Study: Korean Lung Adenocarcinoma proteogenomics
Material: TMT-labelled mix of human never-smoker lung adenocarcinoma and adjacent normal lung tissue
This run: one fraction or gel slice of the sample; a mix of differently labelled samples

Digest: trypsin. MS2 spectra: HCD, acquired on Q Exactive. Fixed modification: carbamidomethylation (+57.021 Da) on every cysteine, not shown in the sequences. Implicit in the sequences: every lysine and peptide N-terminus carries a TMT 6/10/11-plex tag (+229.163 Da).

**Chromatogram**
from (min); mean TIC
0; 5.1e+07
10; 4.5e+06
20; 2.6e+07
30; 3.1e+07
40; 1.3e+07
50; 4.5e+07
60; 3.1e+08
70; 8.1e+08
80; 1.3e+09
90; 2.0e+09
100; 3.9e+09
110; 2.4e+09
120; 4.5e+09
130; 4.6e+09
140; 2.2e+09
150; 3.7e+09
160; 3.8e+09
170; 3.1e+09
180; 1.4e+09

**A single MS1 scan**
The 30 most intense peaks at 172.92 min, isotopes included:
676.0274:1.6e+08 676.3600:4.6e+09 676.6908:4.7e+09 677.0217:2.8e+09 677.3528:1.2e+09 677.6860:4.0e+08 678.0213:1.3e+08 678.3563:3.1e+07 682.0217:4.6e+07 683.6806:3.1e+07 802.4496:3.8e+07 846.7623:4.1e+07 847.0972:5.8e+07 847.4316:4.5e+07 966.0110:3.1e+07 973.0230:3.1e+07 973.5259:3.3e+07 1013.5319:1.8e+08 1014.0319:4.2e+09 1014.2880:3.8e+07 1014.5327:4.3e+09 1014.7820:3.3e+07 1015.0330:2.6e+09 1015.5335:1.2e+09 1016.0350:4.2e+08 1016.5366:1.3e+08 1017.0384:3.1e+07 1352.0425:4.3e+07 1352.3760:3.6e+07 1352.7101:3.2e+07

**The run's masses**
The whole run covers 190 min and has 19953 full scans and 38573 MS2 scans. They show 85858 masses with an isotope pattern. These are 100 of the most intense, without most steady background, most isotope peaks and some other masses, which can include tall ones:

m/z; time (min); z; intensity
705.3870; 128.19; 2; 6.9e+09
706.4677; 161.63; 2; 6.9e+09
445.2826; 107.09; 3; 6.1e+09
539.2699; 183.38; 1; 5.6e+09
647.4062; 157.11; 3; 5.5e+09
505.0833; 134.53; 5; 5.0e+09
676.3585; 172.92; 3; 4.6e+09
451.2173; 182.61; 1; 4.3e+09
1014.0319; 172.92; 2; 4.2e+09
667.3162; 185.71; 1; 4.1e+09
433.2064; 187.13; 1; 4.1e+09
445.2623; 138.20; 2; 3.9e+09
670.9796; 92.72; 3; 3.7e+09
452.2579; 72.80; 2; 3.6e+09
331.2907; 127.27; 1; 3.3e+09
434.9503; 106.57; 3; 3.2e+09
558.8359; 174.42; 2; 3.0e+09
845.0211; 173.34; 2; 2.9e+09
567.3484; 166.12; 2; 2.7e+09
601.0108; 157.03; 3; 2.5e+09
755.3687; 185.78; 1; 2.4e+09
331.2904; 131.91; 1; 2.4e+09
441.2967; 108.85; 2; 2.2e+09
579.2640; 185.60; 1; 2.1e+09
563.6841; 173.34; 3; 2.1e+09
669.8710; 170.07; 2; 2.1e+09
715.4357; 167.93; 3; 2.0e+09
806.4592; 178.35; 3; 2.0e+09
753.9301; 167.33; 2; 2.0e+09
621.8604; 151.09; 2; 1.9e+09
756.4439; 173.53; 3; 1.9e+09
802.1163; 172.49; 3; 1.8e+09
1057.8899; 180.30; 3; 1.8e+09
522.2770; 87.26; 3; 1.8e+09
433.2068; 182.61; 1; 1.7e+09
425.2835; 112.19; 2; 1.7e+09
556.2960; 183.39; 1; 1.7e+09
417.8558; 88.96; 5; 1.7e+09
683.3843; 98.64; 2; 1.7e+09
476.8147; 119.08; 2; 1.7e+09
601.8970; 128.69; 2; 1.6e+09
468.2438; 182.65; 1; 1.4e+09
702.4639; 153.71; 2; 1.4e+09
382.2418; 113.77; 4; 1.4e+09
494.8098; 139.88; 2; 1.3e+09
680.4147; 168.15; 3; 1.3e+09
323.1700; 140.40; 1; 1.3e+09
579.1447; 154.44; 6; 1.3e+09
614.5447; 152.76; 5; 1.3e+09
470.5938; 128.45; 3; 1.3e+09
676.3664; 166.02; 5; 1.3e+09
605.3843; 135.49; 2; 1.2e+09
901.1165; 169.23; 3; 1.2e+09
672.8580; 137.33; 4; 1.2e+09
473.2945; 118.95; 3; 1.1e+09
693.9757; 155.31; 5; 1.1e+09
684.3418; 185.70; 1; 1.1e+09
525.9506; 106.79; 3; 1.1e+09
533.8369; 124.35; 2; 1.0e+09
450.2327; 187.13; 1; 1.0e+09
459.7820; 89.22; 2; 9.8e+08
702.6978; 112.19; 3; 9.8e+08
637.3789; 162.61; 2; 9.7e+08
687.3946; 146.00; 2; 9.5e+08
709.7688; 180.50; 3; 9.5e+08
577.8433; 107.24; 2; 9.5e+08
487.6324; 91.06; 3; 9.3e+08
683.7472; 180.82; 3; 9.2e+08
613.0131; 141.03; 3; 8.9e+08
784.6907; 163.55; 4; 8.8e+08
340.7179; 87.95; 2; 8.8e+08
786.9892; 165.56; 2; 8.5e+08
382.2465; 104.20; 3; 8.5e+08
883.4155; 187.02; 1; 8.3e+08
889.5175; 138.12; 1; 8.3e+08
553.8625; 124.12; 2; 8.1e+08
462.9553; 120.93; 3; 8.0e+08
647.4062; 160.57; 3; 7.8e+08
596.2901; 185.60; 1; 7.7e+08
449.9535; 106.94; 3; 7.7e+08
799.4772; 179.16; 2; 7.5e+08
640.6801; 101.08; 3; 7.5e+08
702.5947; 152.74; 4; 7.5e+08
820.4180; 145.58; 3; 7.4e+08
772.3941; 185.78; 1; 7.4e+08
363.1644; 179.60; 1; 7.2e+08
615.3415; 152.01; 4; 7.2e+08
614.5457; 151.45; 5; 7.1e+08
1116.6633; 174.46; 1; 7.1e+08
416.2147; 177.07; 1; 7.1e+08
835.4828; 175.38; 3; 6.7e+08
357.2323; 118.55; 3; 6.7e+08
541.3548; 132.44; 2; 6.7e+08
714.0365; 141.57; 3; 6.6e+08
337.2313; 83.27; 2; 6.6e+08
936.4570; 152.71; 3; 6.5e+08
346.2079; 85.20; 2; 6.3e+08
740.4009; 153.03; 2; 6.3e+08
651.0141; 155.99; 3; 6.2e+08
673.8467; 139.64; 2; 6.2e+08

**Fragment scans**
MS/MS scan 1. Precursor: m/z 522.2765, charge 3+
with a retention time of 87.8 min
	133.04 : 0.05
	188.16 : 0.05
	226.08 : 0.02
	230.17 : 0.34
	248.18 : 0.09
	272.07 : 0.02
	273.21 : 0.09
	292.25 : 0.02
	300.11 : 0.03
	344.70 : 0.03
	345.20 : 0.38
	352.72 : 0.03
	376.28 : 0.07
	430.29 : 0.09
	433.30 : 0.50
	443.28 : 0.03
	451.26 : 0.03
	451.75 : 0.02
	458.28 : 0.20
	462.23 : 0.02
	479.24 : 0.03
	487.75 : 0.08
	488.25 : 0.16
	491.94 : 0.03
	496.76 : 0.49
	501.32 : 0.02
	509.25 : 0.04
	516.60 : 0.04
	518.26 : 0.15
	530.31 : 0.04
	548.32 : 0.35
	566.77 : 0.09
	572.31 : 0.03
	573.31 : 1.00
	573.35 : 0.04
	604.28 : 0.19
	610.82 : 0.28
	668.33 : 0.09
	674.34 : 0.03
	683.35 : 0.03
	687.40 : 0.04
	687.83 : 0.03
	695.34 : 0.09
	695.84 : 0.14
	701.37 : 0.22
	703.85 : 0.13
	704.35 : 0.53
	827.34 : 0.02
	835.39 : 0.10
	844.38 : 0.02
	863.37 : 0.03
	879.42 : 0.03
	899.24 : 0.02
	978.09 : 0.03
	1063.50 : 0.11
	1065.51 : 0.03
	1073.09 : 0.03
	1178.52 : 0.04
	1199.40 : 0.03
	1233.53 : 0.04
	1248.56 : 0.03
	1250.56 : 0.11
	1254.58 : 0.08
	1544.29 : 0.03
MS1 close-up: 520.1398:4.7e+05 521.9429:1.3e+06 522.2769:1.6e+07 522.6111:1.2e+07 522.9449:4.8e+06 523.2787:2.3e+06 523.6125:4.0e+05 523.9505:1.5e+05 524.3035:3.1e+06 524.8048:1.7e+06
Candidate peptides:
1. DLDQCRDGK, 99%
Peak identities: y1 (376.28), y2 (433.30), y3 (548.32), y4++ (352.72), y6++ (496.76), y8++ (610.82), b1 (345.20), b2 (458.28), b3 (573.31), b4 (701.37), b6++ (509.25), b7++ (566.77), y3-H2O (530.31), y4-NH3 (687.40), y6-H2O++ (487.75), y6-NH3++ (488.25), b4-H2O (683.35), b5-NH3 (844.38), a2 (430.29), precursor-NH3+++ (516.60), imm C(cam) (133.04), tag ion (230.17)

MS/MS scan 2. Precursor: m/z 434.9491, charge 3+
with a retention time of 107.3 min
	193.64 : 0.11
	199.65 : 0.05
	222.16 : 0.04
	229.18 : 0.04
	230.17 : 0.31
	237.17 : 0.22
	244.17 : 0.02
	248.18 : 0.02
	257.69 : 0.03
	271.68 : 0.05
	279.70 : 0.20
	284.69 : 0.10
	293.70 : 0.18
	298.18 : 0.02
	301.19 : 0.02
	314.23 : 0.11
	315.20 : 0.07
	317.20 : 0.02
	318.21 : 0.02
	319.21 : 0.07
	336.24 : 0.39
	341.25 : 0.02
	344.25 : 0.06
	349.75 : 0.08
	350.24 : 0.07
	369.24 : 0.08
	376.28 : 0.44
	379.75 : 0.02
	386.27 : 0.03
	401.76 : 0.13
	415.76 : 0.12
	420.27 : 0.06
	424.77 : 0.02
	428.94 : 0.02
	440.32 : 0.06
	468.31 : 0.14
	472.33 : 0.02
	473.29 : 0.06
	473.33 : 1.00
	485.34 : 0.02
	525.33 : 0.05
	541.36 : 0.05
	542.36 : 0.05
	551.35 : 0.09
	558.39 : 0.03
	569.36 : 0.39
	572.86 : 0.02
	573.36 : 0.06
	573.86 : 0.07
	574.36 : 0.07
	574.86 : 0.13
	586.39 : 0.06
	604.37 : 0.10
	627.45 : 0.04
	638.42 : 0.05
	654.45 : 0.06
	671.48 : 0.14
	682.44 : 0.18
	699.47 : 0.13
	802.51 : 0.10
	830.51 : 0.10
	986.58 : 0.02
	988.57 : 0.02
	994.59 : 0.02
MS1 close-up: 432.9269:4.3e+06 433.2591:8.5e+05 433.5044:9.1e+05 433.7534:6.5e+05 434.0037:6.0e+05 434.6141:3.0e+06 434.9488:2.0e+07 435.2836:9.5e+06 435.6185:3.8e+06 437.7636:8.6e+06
Candidate peptides:
1. RVTIMPK, 99%
Peak identities: y1 (376.28), y2 (473.33), y2++ (237.17), y3 (604.37), b1 (386.27), b1++ (193.64), b2 (485.34), b3 (586.39), b3++ (293.70), b4 (699.47), b4++ (350.24), b5 (830.51), b5++ (415.76), b2-NH3 (468.31), b3-NH3 (569.36), b3-H2O++ (284.69), b4-NH3 (682.44), a3 (558.39), a4 (671.48), a5 (802.51), precursor-H2O+++ (428.94), tag ion (230.17)

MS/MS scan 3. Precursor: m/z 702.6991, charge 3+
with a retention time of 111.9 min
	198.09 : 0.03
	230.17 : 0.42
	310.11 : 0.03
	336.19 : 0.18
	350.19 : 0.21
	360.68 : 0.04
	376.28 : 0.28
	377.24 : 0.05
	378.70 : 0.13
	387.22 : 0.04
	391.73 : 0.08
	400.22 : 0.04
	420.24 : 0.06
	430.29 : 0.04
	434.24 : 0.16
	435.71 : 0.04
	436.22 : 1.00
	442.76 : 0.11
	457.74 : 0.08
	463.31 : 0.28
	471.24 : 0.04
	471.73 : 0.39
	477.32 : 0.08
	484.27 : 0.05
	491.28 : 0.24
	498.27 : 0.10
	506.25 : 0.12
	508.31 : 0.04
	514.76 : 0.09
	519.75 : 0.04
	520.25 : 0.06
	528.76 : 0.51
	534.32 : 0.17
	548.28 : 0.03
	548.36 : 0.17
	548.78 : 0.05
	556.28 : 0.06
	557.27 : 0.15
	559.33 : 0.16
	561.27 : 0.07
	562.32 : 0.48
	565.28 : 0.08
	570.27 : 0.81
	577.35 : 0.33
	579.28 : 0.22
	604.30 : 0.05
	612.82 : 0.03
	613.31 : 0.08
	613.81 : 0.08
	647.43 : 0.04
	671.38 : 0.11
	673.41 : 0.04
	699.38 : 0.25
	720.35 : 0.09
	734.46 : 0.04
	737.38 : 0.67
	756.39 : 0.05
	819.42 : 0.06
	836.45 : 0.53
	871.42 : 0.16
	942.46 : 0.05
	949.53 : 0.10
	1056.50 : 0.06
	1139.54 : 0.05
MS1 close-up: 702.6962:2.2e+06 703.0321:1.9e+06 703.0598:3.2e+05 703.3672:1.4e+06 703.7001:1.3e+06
Candidate peptides:
1. FNAHGDANTIVCNSK, 99%
Peak identities: y1 (376.28), y2 (463.31), y3 (577.35), y4 (737.38), y5 (836.45), y6 (949.53), b1 (377.24), b2 (491.28), b3 (562.32), b4 (699.38), b4++ (350.19), b5 (756.39), b5++ (378.70), b6 (871.42), b6++ (436.22), b7 (942.46), b7++ (471.73), b8 (1056.50), b8++ (528.76), b9++ (579.28), y4-NH3 (720.35), y4-NH3++ (360.68), y5-NH3 (819.42), b8-H2O++ (519.75), b8-NH3++ (520.25), b9-H2O (1139.54), b9-H2O++ (570.27), a3 (534.32), a4 (671.38), internal-HGD (310.11), tag ion (230.17)

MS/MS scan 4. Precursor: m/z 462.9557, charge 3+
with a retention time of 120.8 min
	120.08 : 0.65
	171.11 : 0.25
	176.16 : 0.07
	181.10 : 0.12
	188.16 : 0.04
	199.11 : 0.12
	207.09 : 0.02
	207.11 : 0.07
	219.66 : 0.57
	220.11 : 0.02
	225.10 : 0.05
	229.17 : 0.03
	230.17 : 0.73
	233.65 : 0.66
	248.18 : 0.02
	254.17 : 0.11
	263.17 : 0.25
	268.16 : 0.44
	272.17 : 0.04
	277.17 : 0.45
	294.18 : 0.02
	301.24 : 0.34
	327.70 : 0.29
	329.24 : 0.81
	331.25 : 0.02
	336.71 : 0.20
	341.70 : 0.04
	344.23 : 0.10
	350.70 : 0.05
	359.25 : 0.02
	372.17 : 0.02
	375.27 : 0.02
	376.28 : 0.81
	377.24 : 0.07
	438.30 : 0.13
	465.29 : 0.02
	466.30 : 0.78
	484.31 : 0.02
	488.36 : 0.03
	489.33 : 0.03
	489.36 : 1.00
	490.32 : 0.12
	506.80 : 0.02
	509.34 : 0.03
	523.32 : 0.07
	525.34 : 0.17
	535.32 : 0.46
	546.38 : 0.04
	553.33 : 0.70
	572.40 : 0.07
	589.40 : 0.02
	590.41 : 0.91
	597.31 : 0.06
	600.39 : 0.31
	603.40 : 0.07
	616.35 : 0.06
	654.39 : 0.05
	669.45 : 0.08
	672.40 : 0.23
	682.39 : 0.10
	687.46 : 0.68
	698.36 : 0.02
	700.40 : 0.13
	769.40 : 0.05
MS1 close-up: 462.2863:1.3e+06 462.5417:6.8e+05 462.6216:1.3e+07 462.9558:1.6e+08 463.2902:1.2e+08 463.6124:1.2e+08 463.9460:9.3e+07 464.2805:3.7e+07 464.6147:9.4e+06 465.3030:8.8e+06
Candidate peptides:
1. VHSFPTLK, 99%
Peak identities: y1 (376.28), y2 (489.36), y3 (590.41), y4 (687.46), y4++ (344.23), b1 (329.24), b2 (466.30), b2++ (233.65), b3 (553.33), b3++ (277.17), b4 (700.40), b4++ (350.70), y1-NH3 (359.25), y3-H2O (572.40), y4-H2O (669.45), b3-H2O (535.32), b3-H2O++ (268.16), b4-H2O (682.39), b4-H2O++ (341.70), a1 (301.24), a2 (438.30), a3 (525.34), a4 (672.40), internal-PT-CO (171.11), internal-PT-H2O (181.10), internal-PT (199.11), internal-HS-H2O (207.09), internal-HS (225.10), internal-HSF (372.17), imm F (120.08), tag ion (230.17)

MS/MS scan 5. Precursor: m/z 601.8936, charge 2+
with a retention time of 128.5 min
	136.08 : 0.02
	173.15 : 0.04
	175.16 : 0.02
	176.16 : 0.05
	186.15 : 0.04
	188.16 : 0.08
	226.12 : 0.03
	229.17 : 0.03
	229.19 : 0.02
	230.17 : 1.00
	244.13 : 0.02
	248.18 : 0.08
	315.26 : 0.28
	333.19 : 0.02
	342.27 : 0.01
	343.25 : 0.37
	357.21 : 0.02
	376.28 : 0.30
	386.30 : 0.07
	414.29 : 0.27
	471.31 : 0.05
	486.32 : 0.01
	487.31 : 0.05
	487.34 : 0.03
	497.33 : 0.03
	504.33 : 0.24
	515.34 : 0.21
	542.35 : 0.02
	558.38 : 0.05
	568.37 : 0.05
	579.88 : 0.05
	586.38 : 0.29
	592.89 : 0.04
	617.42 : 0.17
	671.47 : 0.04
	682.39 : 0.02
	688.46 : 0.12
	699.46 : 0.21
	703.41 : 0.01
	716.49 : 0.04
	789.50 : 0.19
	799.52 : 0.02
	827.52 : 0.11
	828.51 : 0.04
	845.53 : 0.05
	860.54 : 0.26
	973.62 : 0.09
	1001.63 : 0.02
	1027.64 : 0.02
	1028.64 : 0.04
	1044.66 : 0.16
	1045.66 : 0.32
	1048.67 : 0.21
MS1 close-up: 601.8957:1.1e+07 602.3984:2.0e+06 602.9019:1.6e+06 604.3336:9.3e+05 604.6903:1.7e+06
Candidate peptides:
1. LATALQK, 90%
Peak identities: y1 (376.28), y2 (504.33), y3 (617.42), y4 (688.46), y5 (789.50), y6 (860.54), b1 (343.25), b2 (414.29), b3 (515.34), b4 (586.38), b5 (699.46), b6 (827.52), y2-H2O (486.32), y2-NH3 (487.31), b3-H2O (497.33), b4-H2O (568.37), a1 (315.26), a2 (386.30), a3 (487.34), a4 (558.38), a5 (671.47), a6 (799.52), precursor-H2O++ (592.89), internal-ATA-H2O (226.12), internal-ATA (244.13), internal-ATAL (357.21), tag ion (230.17)

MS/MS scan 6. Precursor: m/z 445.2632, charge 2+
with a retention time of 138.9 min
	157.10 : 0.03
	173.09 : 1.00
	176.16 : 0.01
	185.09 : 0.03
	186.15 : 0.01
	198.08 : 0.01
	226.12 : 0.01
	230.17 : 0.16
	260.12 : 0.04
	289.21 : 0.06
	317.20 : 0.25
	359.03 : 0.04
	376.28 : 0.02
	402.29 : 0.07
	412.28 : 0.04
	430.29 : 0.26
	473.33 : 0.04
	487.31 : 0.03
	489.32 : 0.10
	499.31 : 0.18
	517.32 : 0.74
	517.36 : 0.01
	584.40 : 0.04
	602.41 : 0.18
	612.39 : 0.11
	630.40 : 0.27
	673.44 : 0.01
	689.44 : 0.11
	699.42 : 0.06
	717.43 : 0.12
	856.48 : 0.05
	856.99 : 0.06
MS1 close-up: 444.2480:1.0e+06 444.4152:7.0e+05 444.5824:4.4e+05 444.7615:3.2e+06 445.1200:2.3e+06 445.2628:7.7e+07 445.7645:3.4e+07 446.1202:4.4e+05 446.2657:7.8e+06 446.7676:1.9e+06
Candidate peptides:
1. SLSLSPG, 95%
Peak identities: y2 (173.09), y3 (260.12), b1 (317.20), b2 (430.29), b3 (517.32), b4 (630.40), b5 (717.43), b2-H2O (412.28), b3-H2O (499.31), b4-H2O (612.39), b5-H2O (699.42), a1 (289.21), a2 (402.29), a3 (489.32), a4 (602.41), a5 (689.44), internal-SP-CO (157.10), internal-SP (185.09), tag ion (230.17)

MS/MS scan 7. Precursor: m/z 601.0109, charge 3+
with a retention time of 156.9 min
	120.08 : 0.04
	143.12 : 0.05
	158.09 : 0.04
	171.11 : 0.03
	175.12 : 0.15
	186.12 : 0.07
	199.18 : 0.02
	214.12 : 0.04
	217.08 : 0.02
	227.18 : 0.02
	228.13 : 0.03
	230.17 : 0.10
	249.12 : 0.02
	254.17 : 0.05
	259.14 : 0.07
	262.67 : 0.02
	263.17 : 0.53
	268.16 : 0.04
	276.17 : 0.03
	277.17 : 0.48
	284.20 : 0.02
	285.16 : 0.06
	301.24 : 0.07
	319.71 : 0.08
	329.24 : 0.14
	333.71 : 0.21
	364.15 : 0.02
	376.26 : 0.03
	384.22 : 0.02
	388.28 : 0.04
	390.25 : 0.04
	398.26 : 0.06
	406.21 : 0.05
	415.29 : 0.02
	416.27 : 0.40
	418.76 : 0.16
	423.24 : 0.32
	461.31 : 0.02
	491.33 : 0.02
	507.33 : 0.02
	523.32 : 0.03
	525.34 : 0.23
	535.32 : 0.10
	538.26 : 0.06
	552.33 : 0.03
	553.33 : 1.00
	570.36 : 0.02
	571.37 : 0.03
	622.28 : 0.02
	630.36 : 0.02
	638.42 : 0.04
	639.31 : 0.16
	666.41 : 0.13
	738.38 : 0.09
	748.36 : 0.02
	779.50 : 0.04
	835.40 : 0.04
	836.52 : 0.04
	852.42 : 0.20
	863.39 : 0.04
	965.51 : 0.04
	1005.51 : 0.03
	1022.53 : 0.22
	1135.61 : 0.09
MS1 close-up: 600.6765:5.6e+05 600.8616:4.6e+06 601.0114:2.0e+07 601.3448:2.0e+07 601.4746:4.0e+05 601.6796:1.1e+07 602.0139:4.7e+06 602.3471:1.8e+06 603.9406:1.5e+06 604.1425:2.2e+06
Candidate peptides:
1. VSHLLGINVTDFTR, 99%
Peak identities: y1 (175.12), y2 (276.17), y3 (423.24), y4 (538.26), y5 (639.31), y6 (738.38), y7 (852.42), y8 (965.51), y9 (1022.53), y10 (1135.61), b1 (329.24), b2 (416.27), b3 (553.33), b3++ (277.17), b4 (666.41), b4++ (333.71), b5 (779.50), b5++ (390.25), b6 (836.52), b6++ (418.76), y1-NH3 (158.09), y2-NH3 (259.14), y3-NH3 (406.21), y5-NH3 (622.28), y7-NH3 (835.40), y9-NH3 (1005.51), b2-H2O (398.26), b3-H2O (535.32), b3-H2O++ (268.16), b8-H2O++ (523.32), a1 (301.24), a2 (388.28), a3 (525.34), a4 (638.42), internal-LG-CO (143.12), internal-LG (171.11), internal-NV-CO (186.12), internal-LL-CO (199.18), internal-NV (214.12), internal-TD (217.08), internal-LL (227.18), internal-IN (228.13), internal-FT (249.12), internal-LLG (284.20), internal-GIN (285.16), internal-TDF (364.15), internal-GINV (384.22), imm F (120.08), tag ion (230.17)

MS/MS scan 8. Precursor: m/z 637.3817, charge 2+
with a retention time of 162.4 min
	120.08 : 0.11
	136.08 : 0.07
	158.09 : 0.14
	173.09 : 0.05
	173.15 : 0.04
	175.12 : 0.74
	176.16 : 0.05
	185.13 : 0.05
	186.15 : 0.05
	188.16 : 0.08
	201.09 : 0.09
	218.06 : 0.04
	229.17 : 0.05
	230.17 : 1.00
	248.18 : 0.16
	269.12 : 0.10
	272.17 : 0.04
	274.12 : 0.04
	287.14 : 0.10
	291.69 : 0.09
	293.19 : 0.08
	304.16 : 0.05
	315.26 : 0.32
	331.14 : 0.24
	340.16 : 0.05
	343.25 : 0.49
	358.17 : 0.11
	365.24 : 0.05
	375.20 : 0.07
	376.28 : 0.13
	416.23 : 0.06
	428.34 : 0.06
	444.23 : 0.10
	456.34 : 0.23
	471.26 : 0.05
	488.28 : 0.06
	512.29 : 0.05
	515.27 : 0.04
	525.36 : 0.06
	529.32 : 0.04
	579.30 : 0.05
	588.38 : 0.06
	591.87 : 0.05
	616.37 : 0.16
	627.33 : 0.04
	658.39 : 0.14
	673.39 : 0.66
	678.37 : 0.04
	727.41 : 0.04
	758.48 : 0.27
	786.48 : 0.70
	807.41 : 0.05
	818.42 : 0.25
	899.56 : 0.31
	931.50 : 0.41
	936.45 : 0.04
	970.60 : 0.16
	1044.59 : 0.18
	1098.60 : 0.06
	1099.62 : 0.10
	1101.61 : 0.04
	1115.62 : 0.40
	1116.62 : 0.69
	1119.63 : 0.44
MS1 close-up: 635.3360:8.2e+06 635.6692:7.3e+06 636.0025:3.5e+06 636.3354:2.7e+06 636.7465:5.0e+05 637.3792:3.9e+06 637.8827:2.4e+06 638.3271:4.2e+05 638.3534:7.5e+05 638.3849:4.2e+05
Candidate peptides:
1. LLCGLLAER, 99%
Peak identities: y1 (175.12), y2 (304.16), y3 (375.20), y4 (488.28), y6 (658.39), y7 (818.42), y8 (931.50), b1 (343.25), b2 (456.34), b3 (616.37), b4 (673.39), b5 (786.48), b6 (899.56), b7 (970.60), y1-NH3 (158.09), y2-NH3 (287.14), y3-NH3 (358.17), y4-NH3 (471.26), a1 (315.26), a2 (428.34), a3 (588.38), a5 (758.48), internal-AE-CO (173.09), internal-LA (185.13), internal-AE (201.09), internal-CG (218.06), internal-LC (274.12), internal-LCG (331.14), internal-LCGL (444.23), tag ion (230.17)

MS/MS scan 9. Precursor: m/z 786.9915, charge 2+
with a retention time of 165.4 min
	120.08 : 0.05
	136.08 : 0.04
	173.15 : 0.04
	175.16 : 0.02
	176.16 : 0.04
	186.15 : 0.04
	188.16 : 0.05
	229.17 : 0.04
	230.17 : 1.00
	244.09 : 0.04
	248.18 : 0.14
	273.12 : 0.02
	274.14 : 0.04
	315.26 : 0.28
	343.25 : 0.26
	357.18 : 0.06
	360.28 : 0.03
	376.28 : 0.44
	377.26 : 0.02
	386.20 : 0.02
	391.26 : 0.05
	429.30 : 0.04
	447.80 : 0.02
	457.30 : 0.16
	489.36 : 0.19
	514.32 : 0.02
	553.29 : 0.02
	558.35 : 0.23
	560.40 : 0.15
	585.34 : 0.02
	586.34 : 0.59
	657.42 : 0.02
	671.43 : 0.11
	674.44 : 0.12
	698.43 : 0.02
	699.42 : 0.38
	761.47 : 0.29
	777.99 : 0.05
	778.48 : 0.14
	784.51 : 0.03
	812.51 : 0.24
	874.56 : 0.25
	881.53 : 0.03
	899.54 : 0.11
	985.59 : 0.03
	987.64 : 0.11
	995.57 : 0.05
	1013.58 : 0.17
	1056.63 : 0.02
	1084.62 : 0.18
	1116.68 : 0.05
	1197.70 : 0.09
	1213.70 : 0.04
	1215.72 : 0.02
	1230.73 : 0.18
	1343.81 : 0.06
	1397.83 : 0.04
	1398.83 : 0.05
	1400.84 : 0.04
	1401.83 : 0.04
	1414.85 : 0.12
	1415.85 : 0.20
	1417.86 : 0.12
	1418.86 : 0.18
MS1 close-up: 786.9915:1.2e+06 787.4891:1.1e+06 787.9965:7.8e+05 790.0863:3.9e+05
Candidate peptides:
1. INEILSNALK, 99%
Peak identities: y1 (376.28), y2 (489.36), y3 (560.40), y4 (674.44), y5 (761.47), y6 (874.56), y7 (987.64), y8 (1116.68), y9 (1230.73), b1 (343.25), b2 (457.30), b3 (586.34), b4 (699.42), b5 (812.51), b6 (899.54), b7 (1013.58), b8 (1084.62), b9 (1197.70), y4-NH3 (657.42), y9-NH3 (1213.70), b6-H2O (881.53), b7-H2O (995.57), a1 (315.26), a2 (429.30), a3 (558.35), a4 (671.43), a5 (784.51), a7 (985.59), a8 (1056.63), precursor-H2O++ (777.99), precursor-NH3++ (778.48), internal-NE (244.09), internal-SNA (273.12), internal-NEI (357.18), internal-LSNA (386.20), tag ion (230.17)

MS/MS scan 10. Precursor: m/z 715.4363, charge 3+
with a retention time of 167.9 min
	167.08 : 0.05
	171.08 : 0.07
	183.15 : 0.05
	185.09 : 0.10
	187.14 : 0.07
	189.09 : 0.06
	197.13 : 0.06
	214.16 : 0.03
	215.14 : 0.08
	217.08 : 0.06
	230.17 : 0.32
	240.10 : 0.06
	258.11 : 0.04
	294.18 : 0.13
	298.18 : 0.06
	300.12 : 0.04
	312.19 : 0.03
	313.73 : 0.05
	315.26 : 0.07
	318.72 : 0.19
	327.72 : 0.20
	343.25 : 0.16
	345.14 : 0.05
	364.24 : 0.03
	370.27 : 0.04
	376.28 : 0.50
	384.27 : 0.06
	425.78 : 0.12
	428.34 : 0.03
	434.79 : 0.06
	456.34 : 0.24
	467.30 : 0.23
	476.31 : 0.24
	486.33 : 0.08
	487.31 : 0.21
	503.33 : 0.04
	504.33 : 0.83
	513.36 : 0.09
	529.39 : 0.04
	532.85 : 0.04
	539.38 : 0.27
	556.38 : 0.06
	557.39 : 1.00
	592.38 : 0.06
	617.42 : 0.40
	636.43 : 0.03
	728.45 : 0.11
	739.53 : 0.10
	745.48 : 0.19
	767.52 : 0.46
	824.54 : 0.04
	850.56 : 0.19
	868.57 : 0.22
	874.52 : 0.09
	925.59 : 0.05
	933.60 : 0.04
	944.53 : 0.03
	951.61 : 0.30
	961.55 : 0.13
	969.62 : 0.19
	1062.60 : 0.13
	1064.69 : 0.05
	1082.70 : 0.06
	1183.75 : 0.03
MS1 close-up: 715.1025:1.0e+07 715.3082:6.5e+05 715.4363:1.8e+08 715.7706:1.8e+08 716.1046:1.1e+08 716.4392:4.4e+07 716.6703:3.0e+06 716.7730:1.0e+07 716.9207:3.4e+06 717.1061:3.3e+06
Candidate peptides:
1. LLTPITTLTSEQIQK, 99%
Peak identities: y1 (376.28), y2 (504.33), y3 (617.42), y4 (745.48), y5 (874.52), y6 (961.55), y7 (1062.60), b1 (343.25), b2 (456.34), b3 (557.39), b5 (767.52), b6 (868.57), b7 (969.62), b8 (1082.70), b9 (1183.75), y2-H2O (486.33), y2-NH3 (487.31), y4-NH3 (728.45), y6-NH3 (944.53), b3-H2O (539.38), b4-H2O (636.43), b6-H2O (850.56), b7-H2O (951.61), b8-H2O (1064.69), a1 (315.26), a2 (428.34), a3 (529.39), a5 (739.53), internal-TS-H2O (171.08), internal-LT-CO (187.14), internal-TS (189.09), internal-LT-H2O (197.13), internal-LT (215.14), internal-SE (217.08), internal-EQ-H2O (240.10), internal-EQ (258.11), internal-LTP-H2O (294.18), internal-LTP (312.19), internal-SEQ (345.14), tag ion (230.17)

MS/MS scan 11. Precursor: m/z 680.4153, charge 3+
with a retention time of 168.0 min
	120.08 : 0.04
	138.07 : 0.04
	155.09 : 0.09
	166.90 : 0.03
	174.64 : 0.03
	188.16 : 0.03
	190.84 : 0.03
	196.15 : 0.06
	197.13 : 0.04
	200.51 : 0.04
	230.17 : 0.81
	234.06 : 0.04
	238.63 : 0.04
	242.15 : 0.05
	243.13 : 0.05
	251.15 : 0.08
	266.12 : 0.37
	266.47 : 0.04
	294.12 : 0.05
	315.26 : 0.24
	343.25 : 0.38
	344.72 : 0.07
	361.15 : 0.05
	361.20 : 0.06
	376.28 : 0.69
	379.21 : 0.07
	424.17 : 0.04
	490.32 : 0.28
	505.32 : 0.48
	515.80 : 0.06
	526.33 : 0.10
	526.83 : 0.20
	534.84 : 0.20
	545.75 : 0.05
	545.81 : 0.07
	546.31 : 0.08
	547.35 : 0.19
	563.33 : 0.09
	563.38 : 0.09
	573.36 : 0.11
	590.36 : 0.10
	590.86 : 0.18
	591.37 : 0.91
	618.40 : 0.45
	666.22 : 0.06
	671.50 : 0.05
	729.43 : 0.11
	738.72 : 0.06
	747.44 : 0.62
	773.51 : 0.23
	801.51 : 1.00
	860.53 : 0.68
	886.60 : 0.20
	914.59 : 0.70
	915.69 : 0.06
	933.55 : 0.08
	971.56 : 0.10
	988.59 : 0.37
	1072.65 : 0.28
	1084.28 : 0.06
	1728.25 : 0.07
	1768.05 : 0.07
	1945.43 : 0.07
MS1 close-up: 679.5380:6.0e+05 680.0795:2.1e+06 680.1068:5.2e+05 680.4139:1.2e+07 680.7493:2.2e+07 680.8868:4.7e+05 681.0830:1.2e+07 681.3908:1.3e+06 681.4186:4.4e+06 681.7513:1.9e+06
Candidate peptides:
1. IFTPLLHQIELEK, 99%
Peak identities: y1 (376.28), y2 (505.32), y3 (618.40), y4 (747.44), y5 (860.53), y6 (988.59), y7++ (563.33), b1 (343.25), b2 (490.32), b3 (591.37), b5 (801.51), b6 (914.59), b7++ (526.33), b8++ (590.36), y4-H2O (729.43), y6-NH3 (971.56), b3-H2O (573.36), a1 (315.26), a3 (563.38), a5 (773.51), a6 (886.60), internal-QI (242.15), internal-IE (243.13), internal-LH (251.15), internal-HQ (266.12), internal-LHQ (379.21), imm F (120.08), tag ion (230.17)

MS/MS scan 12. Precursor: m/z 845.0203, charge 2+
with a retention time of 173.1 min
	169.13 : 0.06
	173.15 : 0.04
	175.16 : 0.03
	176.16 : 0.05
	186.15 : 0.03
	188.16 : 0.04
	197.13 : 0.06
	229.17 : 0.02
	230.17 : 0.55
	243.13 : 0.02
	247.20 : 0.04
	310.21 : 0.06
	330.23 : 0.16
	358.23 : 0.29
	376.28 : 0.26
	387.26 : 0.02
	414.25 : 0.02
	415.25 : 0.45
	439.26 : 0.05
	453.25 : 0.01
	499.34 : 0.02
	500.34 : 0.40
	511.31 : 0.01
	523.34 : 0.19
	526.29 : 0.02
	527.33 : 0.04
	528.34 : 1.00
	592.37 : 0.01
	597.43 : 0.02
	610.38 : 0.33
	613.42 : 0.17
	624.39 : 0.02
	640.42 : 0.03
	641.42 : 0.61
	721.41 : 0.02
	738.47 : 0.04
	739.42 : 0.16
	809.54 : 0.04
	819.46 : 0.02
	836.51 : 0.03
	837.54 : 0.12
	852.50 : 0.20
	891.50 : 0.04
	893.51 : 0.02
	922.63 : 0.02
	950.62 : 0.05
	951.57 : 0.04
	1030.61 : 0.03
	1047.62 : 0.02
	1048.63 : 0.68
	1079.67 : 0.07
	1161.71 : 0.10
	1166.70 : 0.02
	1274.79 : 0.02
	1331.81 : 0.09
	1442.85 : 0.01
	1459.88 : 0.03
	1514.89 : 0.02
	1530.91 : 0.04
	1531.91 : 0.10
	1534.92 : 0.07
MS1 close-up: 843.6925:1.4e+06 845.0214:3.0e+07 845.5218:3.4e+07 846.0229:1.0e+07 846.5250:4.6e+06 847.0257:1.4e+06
Candidate peptides:
1. QGLLPVLESFK, 99%
Peak identities: y1 (376.28), y2 (523.34), y3 (610.38), y4 (739.42), y5 (852.50), y6 (951.57), y7 (1048.63), y8 (1161.71), y9 (1274.79), y10 (1331.81), b1 (358.23), b2 (415.25), b3 (528.34), b4 (641.42), b5 (738.47), b6 (837.54), b7 (950.62), b8 (1079.67), b9 (1166.70), y3-H2O (592.37), y4-H2O (721.41), y7-H2O (1030.61), b3-NH3 (511.31), b4-NH3 (624.39), a1 (330.23), a2 (387.26), a3 (500.34), a4 (613.42), a6 (809.54), a7 (922.63), precursor-NH3++ (836.51), internal-PV-CO (169.13), internal-PV (197.13), internal-LE (243.13), internal-LPV (310.21), internal-PVLE (439.26), internal-PVLES (526.29), tag ion (230.17)

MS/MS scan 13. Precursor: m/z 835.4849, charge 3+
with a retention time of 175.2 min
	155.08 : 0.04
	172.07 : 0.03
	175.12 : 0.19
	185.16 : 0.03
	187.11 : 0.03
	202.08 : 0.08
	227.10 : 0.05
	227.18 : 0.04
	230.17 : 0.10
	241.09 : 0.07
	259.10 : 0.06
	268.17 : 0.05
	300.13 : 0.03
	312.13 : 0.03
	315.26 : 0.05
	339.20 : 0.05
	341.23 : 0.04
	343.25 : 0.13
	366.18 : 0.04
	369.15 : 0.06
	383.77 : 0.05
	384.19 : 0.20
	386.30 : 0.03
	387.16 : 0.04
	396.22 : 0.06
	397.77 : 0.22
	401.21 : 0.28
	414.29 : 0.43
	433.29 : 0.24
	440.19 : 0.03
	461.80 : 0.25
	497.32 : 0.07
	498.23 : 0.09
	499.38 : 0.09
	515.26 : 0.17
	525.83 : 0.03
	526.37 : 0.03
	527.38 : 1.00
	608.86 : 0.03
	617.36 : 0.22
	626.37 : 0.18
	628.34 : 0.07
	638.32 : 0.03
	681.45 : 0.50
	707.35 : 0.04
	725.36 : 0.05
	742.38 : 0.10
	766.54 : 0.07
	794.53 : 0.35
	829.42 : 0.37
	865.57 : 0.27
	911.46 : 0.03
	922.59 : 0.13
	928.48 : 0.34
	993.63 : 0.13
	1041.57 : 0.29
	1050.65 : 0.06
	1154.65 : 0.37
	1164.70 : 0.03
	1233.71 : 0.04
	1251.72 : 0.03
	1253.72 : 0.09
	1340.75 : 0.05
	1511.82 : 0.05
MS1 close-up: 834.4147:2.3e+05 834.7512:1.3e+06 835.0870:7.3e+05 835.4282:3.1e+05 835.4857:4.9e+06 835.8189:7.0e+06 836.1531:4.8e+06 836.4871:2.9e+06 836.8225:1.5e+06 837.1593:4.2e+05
Candidate peptides:
1. IAIPGLAGAGNSVLLVSNLNPER, 99%
Peak identities: y1 (175.12), y3 (401.21), y4 (515.26), y5 (628.34), y6 (742.38), y7 (829.42), y8 (928.48), y9 (1041.57), y10 (1154.65), y11 (1253.72), y12 (1340.75), y14 (1511.82), b1 (343.25), b2 (414.29), b3 (527.38), b5 (681.45), b6 (794.53), b7 (865.57), b8 (922.59), b9 (993.63), b10 (1050.65), b11 (1164.70), b12 (1251.72), y3-NH3 (384.19), y4-NH3 (498.23), y6-NH3 (725.36), y8-NH3 (911.46), b12-H2O (1233.71), a1 (315.26), a2 (386.30), a3 (499.38), a6 (766.54), internal-PG (155.08), internal-GN (172.07), internal-SV (187.11), internal-NS (202.08), internal-PE (227.10), internal-LL (227.18), internal-GNS-H2O (241.09), internal-GNS (259.10), internal-IPG (268.17), internal-GAGN (300.13), internal-AIPG (339.20), internal-PGLAG (396.22), tag ion (230.17)

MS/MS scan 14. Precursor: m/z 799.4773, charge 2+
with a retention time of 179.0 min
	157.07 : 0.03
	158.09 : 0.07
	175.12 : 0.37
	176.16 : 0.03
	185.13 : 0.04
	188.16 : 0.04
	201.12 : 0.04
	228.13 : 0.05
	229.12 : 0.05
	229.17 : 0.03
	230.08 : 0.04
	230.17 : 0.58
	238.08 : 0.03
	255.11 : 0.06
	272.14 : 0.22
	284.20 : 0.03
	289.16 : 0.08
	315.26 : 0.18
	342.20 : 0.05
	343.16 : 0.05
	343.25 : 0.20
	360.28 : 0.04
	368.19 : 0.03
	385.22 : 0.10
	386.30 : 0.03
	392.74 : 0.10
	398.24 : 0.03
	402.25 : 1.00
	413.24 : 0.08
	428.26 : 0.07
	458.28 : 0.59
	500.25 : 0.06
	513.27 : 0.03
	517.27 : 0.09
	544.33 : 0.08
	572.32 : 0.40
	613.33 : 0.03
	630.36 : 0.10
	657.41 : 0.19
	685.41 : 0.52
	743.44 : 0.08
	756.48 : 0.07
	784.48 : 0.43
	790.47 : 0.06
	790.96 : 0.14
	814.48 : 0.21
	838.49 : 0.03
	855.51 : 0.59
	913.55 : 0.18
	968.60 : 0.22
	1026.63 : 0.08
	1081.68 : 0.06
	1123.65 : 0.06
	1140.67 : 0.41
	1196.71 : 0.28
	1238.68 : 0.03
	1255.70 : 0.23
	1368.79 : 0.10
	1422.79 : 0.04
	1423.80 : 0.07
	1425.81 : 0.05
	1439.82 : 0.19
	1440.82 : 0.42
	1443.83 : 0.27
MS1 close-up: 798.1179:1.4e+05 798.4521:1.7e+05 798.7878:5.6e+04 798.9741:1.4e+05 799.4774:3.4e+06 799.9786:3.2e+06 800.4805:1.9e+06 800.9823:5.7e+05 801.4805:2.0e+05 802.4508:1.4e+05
Candidate peptides:
1. LDNLVAILDINR, 99%
Peak identities: y1 (175.12), y2 (289.16), y3 (402.25), y4 (517.27), y5 (630.36), y6 (743.44), y7 (814.48), y8 (913.55), y9 (1026.63), y10 (1140.67), y11 (1255.70), b1 (343.25), b2 (458.28), b3 (572.32), b4 (685.41), b5 (784.48), b6 (855.51), b7 (968.60), b8 (1081.68), b9 (1196.71), y1-NH3 (158.09), y2-NH3 (272.14), y3-NH3 (385.22), y4-NH3 (500.25), y5-NH3 (613.33), y10-NH3 (1123.65), y11-NH3 (1238.68), b6-NH3 (838.49), a1 (315.26), a3 (544.33), a4 (657.41), a5 (756.48), precursor-H2O++ (790.47), precursor-NH3++ (790.96), internal-AI (185.13), internal-LD-CO (201.12), internal-NL (228.13), internal-LD (229.12), internal-DN (230.08), internal-LVA (284.20), internal-ILD (342.20), internal-DNL (343.16), internal-NLVA (398.24), internal-AILD (413.24), tag ion (230.17)

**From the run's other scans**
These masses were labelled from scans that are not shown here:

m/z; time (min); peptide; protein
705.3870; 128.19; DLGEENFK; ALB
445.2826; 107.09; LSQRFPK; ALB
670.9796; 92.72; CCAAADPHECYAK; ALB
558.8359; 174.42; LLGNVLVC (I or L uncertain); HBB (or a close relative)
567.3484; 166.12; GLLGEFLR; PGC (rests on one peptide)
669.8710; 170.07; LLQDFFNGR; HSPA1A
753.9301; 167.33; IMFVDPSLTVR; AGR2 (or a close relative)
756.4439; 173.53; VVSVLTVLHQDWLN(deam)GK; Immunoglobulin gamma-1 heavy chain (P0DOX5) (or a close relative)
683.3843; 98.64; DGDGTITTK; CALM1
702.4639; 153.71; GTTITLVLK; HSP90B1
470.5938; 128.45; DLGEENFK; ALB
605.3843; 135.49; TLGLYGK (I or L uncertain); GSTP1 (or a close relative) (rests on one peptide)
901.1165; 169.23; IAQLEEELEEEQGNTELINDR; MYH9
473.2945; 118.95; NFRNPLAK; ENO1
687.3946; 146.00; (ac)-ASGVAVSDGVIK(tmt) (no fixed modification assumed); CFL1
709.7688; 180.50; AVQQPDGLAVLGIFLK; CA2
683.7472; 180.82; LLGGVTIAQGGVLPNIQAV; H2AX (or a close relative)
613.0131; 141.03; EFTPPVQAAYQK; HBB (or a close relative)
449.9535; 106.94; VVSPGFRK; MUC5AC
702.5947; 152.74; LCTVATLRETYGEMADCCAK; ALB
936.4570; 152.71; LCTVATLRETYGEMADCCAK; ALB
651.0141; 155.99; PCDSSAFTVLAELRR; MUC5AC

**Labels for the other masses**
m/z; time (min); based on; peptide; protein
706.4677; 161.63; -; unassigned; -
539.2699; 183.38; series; probably an ethoxylated polymer, one of a series with steps of C2H4O; -
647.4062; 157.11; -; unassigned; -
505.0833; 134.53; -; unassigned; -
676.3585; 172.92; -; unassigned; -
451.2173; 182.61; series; probably an ethoxylated polymer, one of a series with steps of C2H4O; -
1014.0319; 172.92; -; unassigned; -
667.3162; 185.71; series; probably an ethoxylated polymer, one of a series with steps of C2H4O; -
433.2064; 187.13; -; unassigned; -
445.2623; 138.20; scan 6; SLSLSPG; Immunoglobulin gamma-1 heavy chain (P0DOX5) (or a close relative)
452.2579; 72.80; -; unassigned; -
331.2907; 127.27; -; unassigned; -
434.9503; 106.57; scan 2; RVTIMPK; H3-3A (or a close relative)
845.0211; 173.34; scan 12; QGLLPVLESFK; APOA1
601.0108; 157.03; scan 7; VSHLLGINVTDFTR; MYH9
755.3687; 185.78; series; probably an ethoxylated polymer, one of a series with steps of C2H4O; -
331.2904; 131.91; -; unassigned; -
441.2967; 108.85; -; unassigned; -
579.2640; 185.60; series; probably an ethoxylated polymer, one of a series with steps of C2H4O; -
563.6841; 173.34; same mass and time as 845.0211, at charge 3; QGLLPVLESFK; APOA1
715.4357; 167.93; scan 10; LLTPITTLTSEQIQK; COL6A3
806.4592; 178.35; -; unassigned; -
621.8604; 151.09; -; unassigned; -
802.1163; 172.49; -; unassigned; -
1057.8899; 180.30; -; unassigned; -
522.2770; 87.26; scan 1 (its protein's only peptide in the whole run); DLDQCRDGK; S100A10 (rests on one peptide)
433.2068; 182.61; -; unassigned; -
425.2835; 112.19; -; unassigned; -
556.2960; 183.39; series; probably an ethoxylated polymer, one of a series with steps of C2H4O; -
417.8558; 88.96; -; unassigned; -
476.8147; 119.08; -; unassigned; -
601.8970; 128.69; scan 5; LATALQK; TPM3 (or a close relative)
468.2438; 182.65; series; probably an ethoxylated polymer, one of a series with steps of C2H4O; -
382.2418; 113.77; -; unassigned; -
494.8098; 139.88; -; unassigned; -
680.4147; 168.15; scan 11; IFTPLLHQIELEK; G6PD
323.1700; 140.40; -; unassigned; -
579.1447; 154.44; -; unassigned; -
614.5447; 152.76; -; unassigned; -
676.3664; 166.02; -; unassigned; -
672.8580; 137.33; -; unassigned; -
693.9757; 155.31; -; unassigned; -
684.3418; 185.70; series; probably an ethoxylated polymer, one of a series with steps of C2H4O; -
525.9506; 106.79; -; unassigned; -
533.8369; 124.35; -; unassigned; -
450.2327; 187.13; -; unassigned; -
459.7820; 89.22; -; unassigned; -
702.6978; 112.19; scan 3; FNAHGDANTIVCNSK; LGALS1
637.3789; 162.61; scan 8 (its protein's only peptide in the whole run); LLCGLLAER; MIF (rests on one peptide)
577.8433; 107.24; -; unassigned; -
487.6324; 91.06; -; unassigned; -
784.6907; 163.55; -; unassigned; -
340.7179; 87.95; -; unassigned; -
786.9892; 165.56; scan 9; INEILSNALK; HNRNPM
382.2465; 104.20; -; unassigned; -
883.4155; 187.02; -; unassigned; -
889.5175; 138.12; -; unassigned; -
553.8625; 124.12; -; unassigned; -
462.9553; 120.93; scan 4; VHSFPTLK; P4HB
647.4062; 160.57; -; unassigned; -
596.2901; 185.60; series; probably an ethoxylated polymer, one of a series with steps of C2H4O; -
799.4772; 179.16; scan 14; LDNLVAILDINR; TKT
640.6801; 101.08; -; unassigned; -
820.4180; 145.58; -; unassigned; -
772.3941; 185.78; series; probably an ethoxylated polymer, one of a series with steps of C2H4O; -
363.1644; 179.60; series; probably an ethoxylated polymer, one of a series with steps of C2H4O; -
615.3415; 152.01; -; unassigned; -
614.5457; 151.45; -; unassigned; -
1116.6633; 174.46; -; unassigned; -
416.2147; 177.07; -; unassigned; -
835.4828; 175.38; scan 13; IAIPGLAGAGNSVLLVSNLNPER; PTBP1
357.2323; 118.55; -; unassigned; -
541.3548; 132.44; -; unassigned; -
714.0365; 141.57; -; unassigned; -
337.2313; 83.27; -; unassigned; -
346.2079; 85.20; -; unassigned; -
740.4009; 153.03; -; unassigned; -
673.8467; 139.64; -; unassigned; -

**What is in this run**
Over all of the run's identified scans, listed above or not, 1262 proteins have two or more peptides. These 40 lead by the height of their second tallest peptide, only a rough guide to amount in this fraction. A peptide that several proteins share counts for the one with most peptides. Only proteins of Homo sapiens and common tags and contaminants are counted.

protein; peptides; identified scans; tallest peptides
Albumin (ALB, P02768); 64; 124; 6.9e+09 6.1e+09 3.7e+09
Immunoglobulin gamma-1 heavy chain (P0DOX5); 16; 26; 3.9e+09 1.9e+09 1.9e+08
Myosin-9 (MYH9, P35579); 36; 66; 2.5e+09 1.7e+09 1.2e+09
Hemoglobin subunit beta (HBB, P68871); 14; 23; 3.0e+09 8.9e+08 6.2e+08
Mucin-5AC (MUC5AC, P98088); 29; 66; 7.7e+08 6.2e+08 5.1e+08
Moesin (MSN, P26038); 9; 12; 1.4e+09 6.1e+08 2.2e+07
Histone H3.3 (H3-3A, P84243); 6; 27; 3.2e+09 5.8e+08 2.8e+08
Apolipoprotein A-I (APOA1, P02647); 8; 27; 2.9e+09 5.6e+08 2.8e+08
Prelamin-A/C (LMNA, P02545); 15; 21; 5.7e+08 5.4e+08 1.1e+08
Collagen alpha-3(VI) chain (COL6A3, P12111); 22; 30; 2.0e+09 5.3e+08 6.8e+07
Actin, cytoplasmic 2 (ACTG1, P63261) (or a close relative); 33; 68; 6.2e+08 3.8e+08 3.7e+08
Hemoglobin subunit alpha (HBA1, P69905); 9; 16; 6.9e+08 3.8e+08 2.0e+07
Plectin (PLEC, Q15149); 46; 63; 6.1e+08 3.7e+08 1.6e+08
Protein disulfide-isomerase (P4HB, P07237); 7; 12; 8.0e+08 3.6e+08 5.0e+06
Clathrin heavy chain 1 (CLTC, Q00610); 20; 25; 3.6e+08 3.3e+08 1.9e+08
Alpha-enolase (ENO1, P06733); 10; 14; 1.1e+09 2.3e+08 5.5e+07
Glyceraldehyde-3-phosphate dehydrogenase (GAPDH, P04406); 10; 19; 2.0e+09 2.2e+08 7.9e+07
Neutral alpha-glucosidase AB (GANAB, Q14697); 8; 13; 2.5e+08 2.2e+08 5.6e+07
Immunoglobulin kappa light chain (P0DOX7) (or a close relative); 8; 22; 3.7e+08 2.1e+08 4.9e+07
Pyruvate kinase PKM (PKM, P14618); 17; 31; 3.1e+08 1.7e+08 1.5e+08
Albumin (ALB, P02769, Bos taurus), a common contaminant; 5; 15; 4.3e+08 1.6e+08 1.0e+07
Keratin, type II cytoskeletal 7 (KRT7, P08729); 11; 11; 2.0e+08 1.6e+08 2.9e+07
Aldo-keto reductase family 1 member C3 (AKR1C3, P42330) (or a close relative); 3; 5; 3.6e+08 1.6e+08 1.4e+07
Cathepsin D (CTSD, P07339); 12; 23; 2.5e+08 1.5e+08 1.5e+08
Cytoplasmic dynein 1 heavy chain 1 (DYNC1H1, Q14204); 22; 30; 1.6e+08 1.4e+08 4.0e+07
Histone H1.5 (H1-5, P16401); 5; 8; 1.5e+08 1.4e+08 2.6e+07
Neuroblast differentiation-associated protein AHNAK (AHNAK, Q09666); 14; 18; 3.0e+08 1.2e+08 9.4e+07
Cytochrome b-c1 complex subunit 7 (UQCRB, P14927); 3; 5; 1.2e+08 1.2e+08 1.2e+07
Collagen alpha-1(XIV) chain (COL14A1, Q05707); 2; 3; 2.6e+08 1.2e+08
Fibronectin (FN1, P02751); 29; 37; 2.0e+08 1.1e+08 6.7e+07
Collagen alpha-2(I) chain (COL1A2, P08123); 17; 24; 5.9e+08 1.1e+08 5.6e+07
Histone H2B type 1-D (H2BC5, P58876) (or a close relative); 12; 19; 4.9e+08 1.1e+08 1.4e+07
Decorin (DCN, P07585); 5; 11; 3.2e+08 1.1e+08 7.5e+07
Polypyrimidine tract-binding protein 1 (PTBP1, P26599); 6; 10; 6.7e+08 1.1e+08 1.7e+07
HLA class I histocompatibility antigen, A alpha chain (HLA-A, P04439); 5; 7; 2.0e+08 1.1e+08 1.5e+07
Alpha-1-antiproteinase (SERPINA1, P34955, Bos taurus), a common contaminant; 3; 7; 3.0e+08 1.1e+08 3.6e+06
Isocitrate dehydrogenase [NADP], mitochondrial (IDH2, P48735); 9; 10; 1.2e+08 1.0e+08 2.2e+07
Histone H2AX (H2AX, P16104) (or a close relative); 6; 11; 9.2e+08 9.7e+07 3.6e+07
Glutathione S-transferase omega-1 (GSTO1, P78417); 4; 6; 1.0e+08 9.7e+07 8.3e+07
Heat shock 70 kDa protein 1A (HSPA1A, P0DMV8); 6; 8; 2.1e+09 9.5e+07 1.2e+07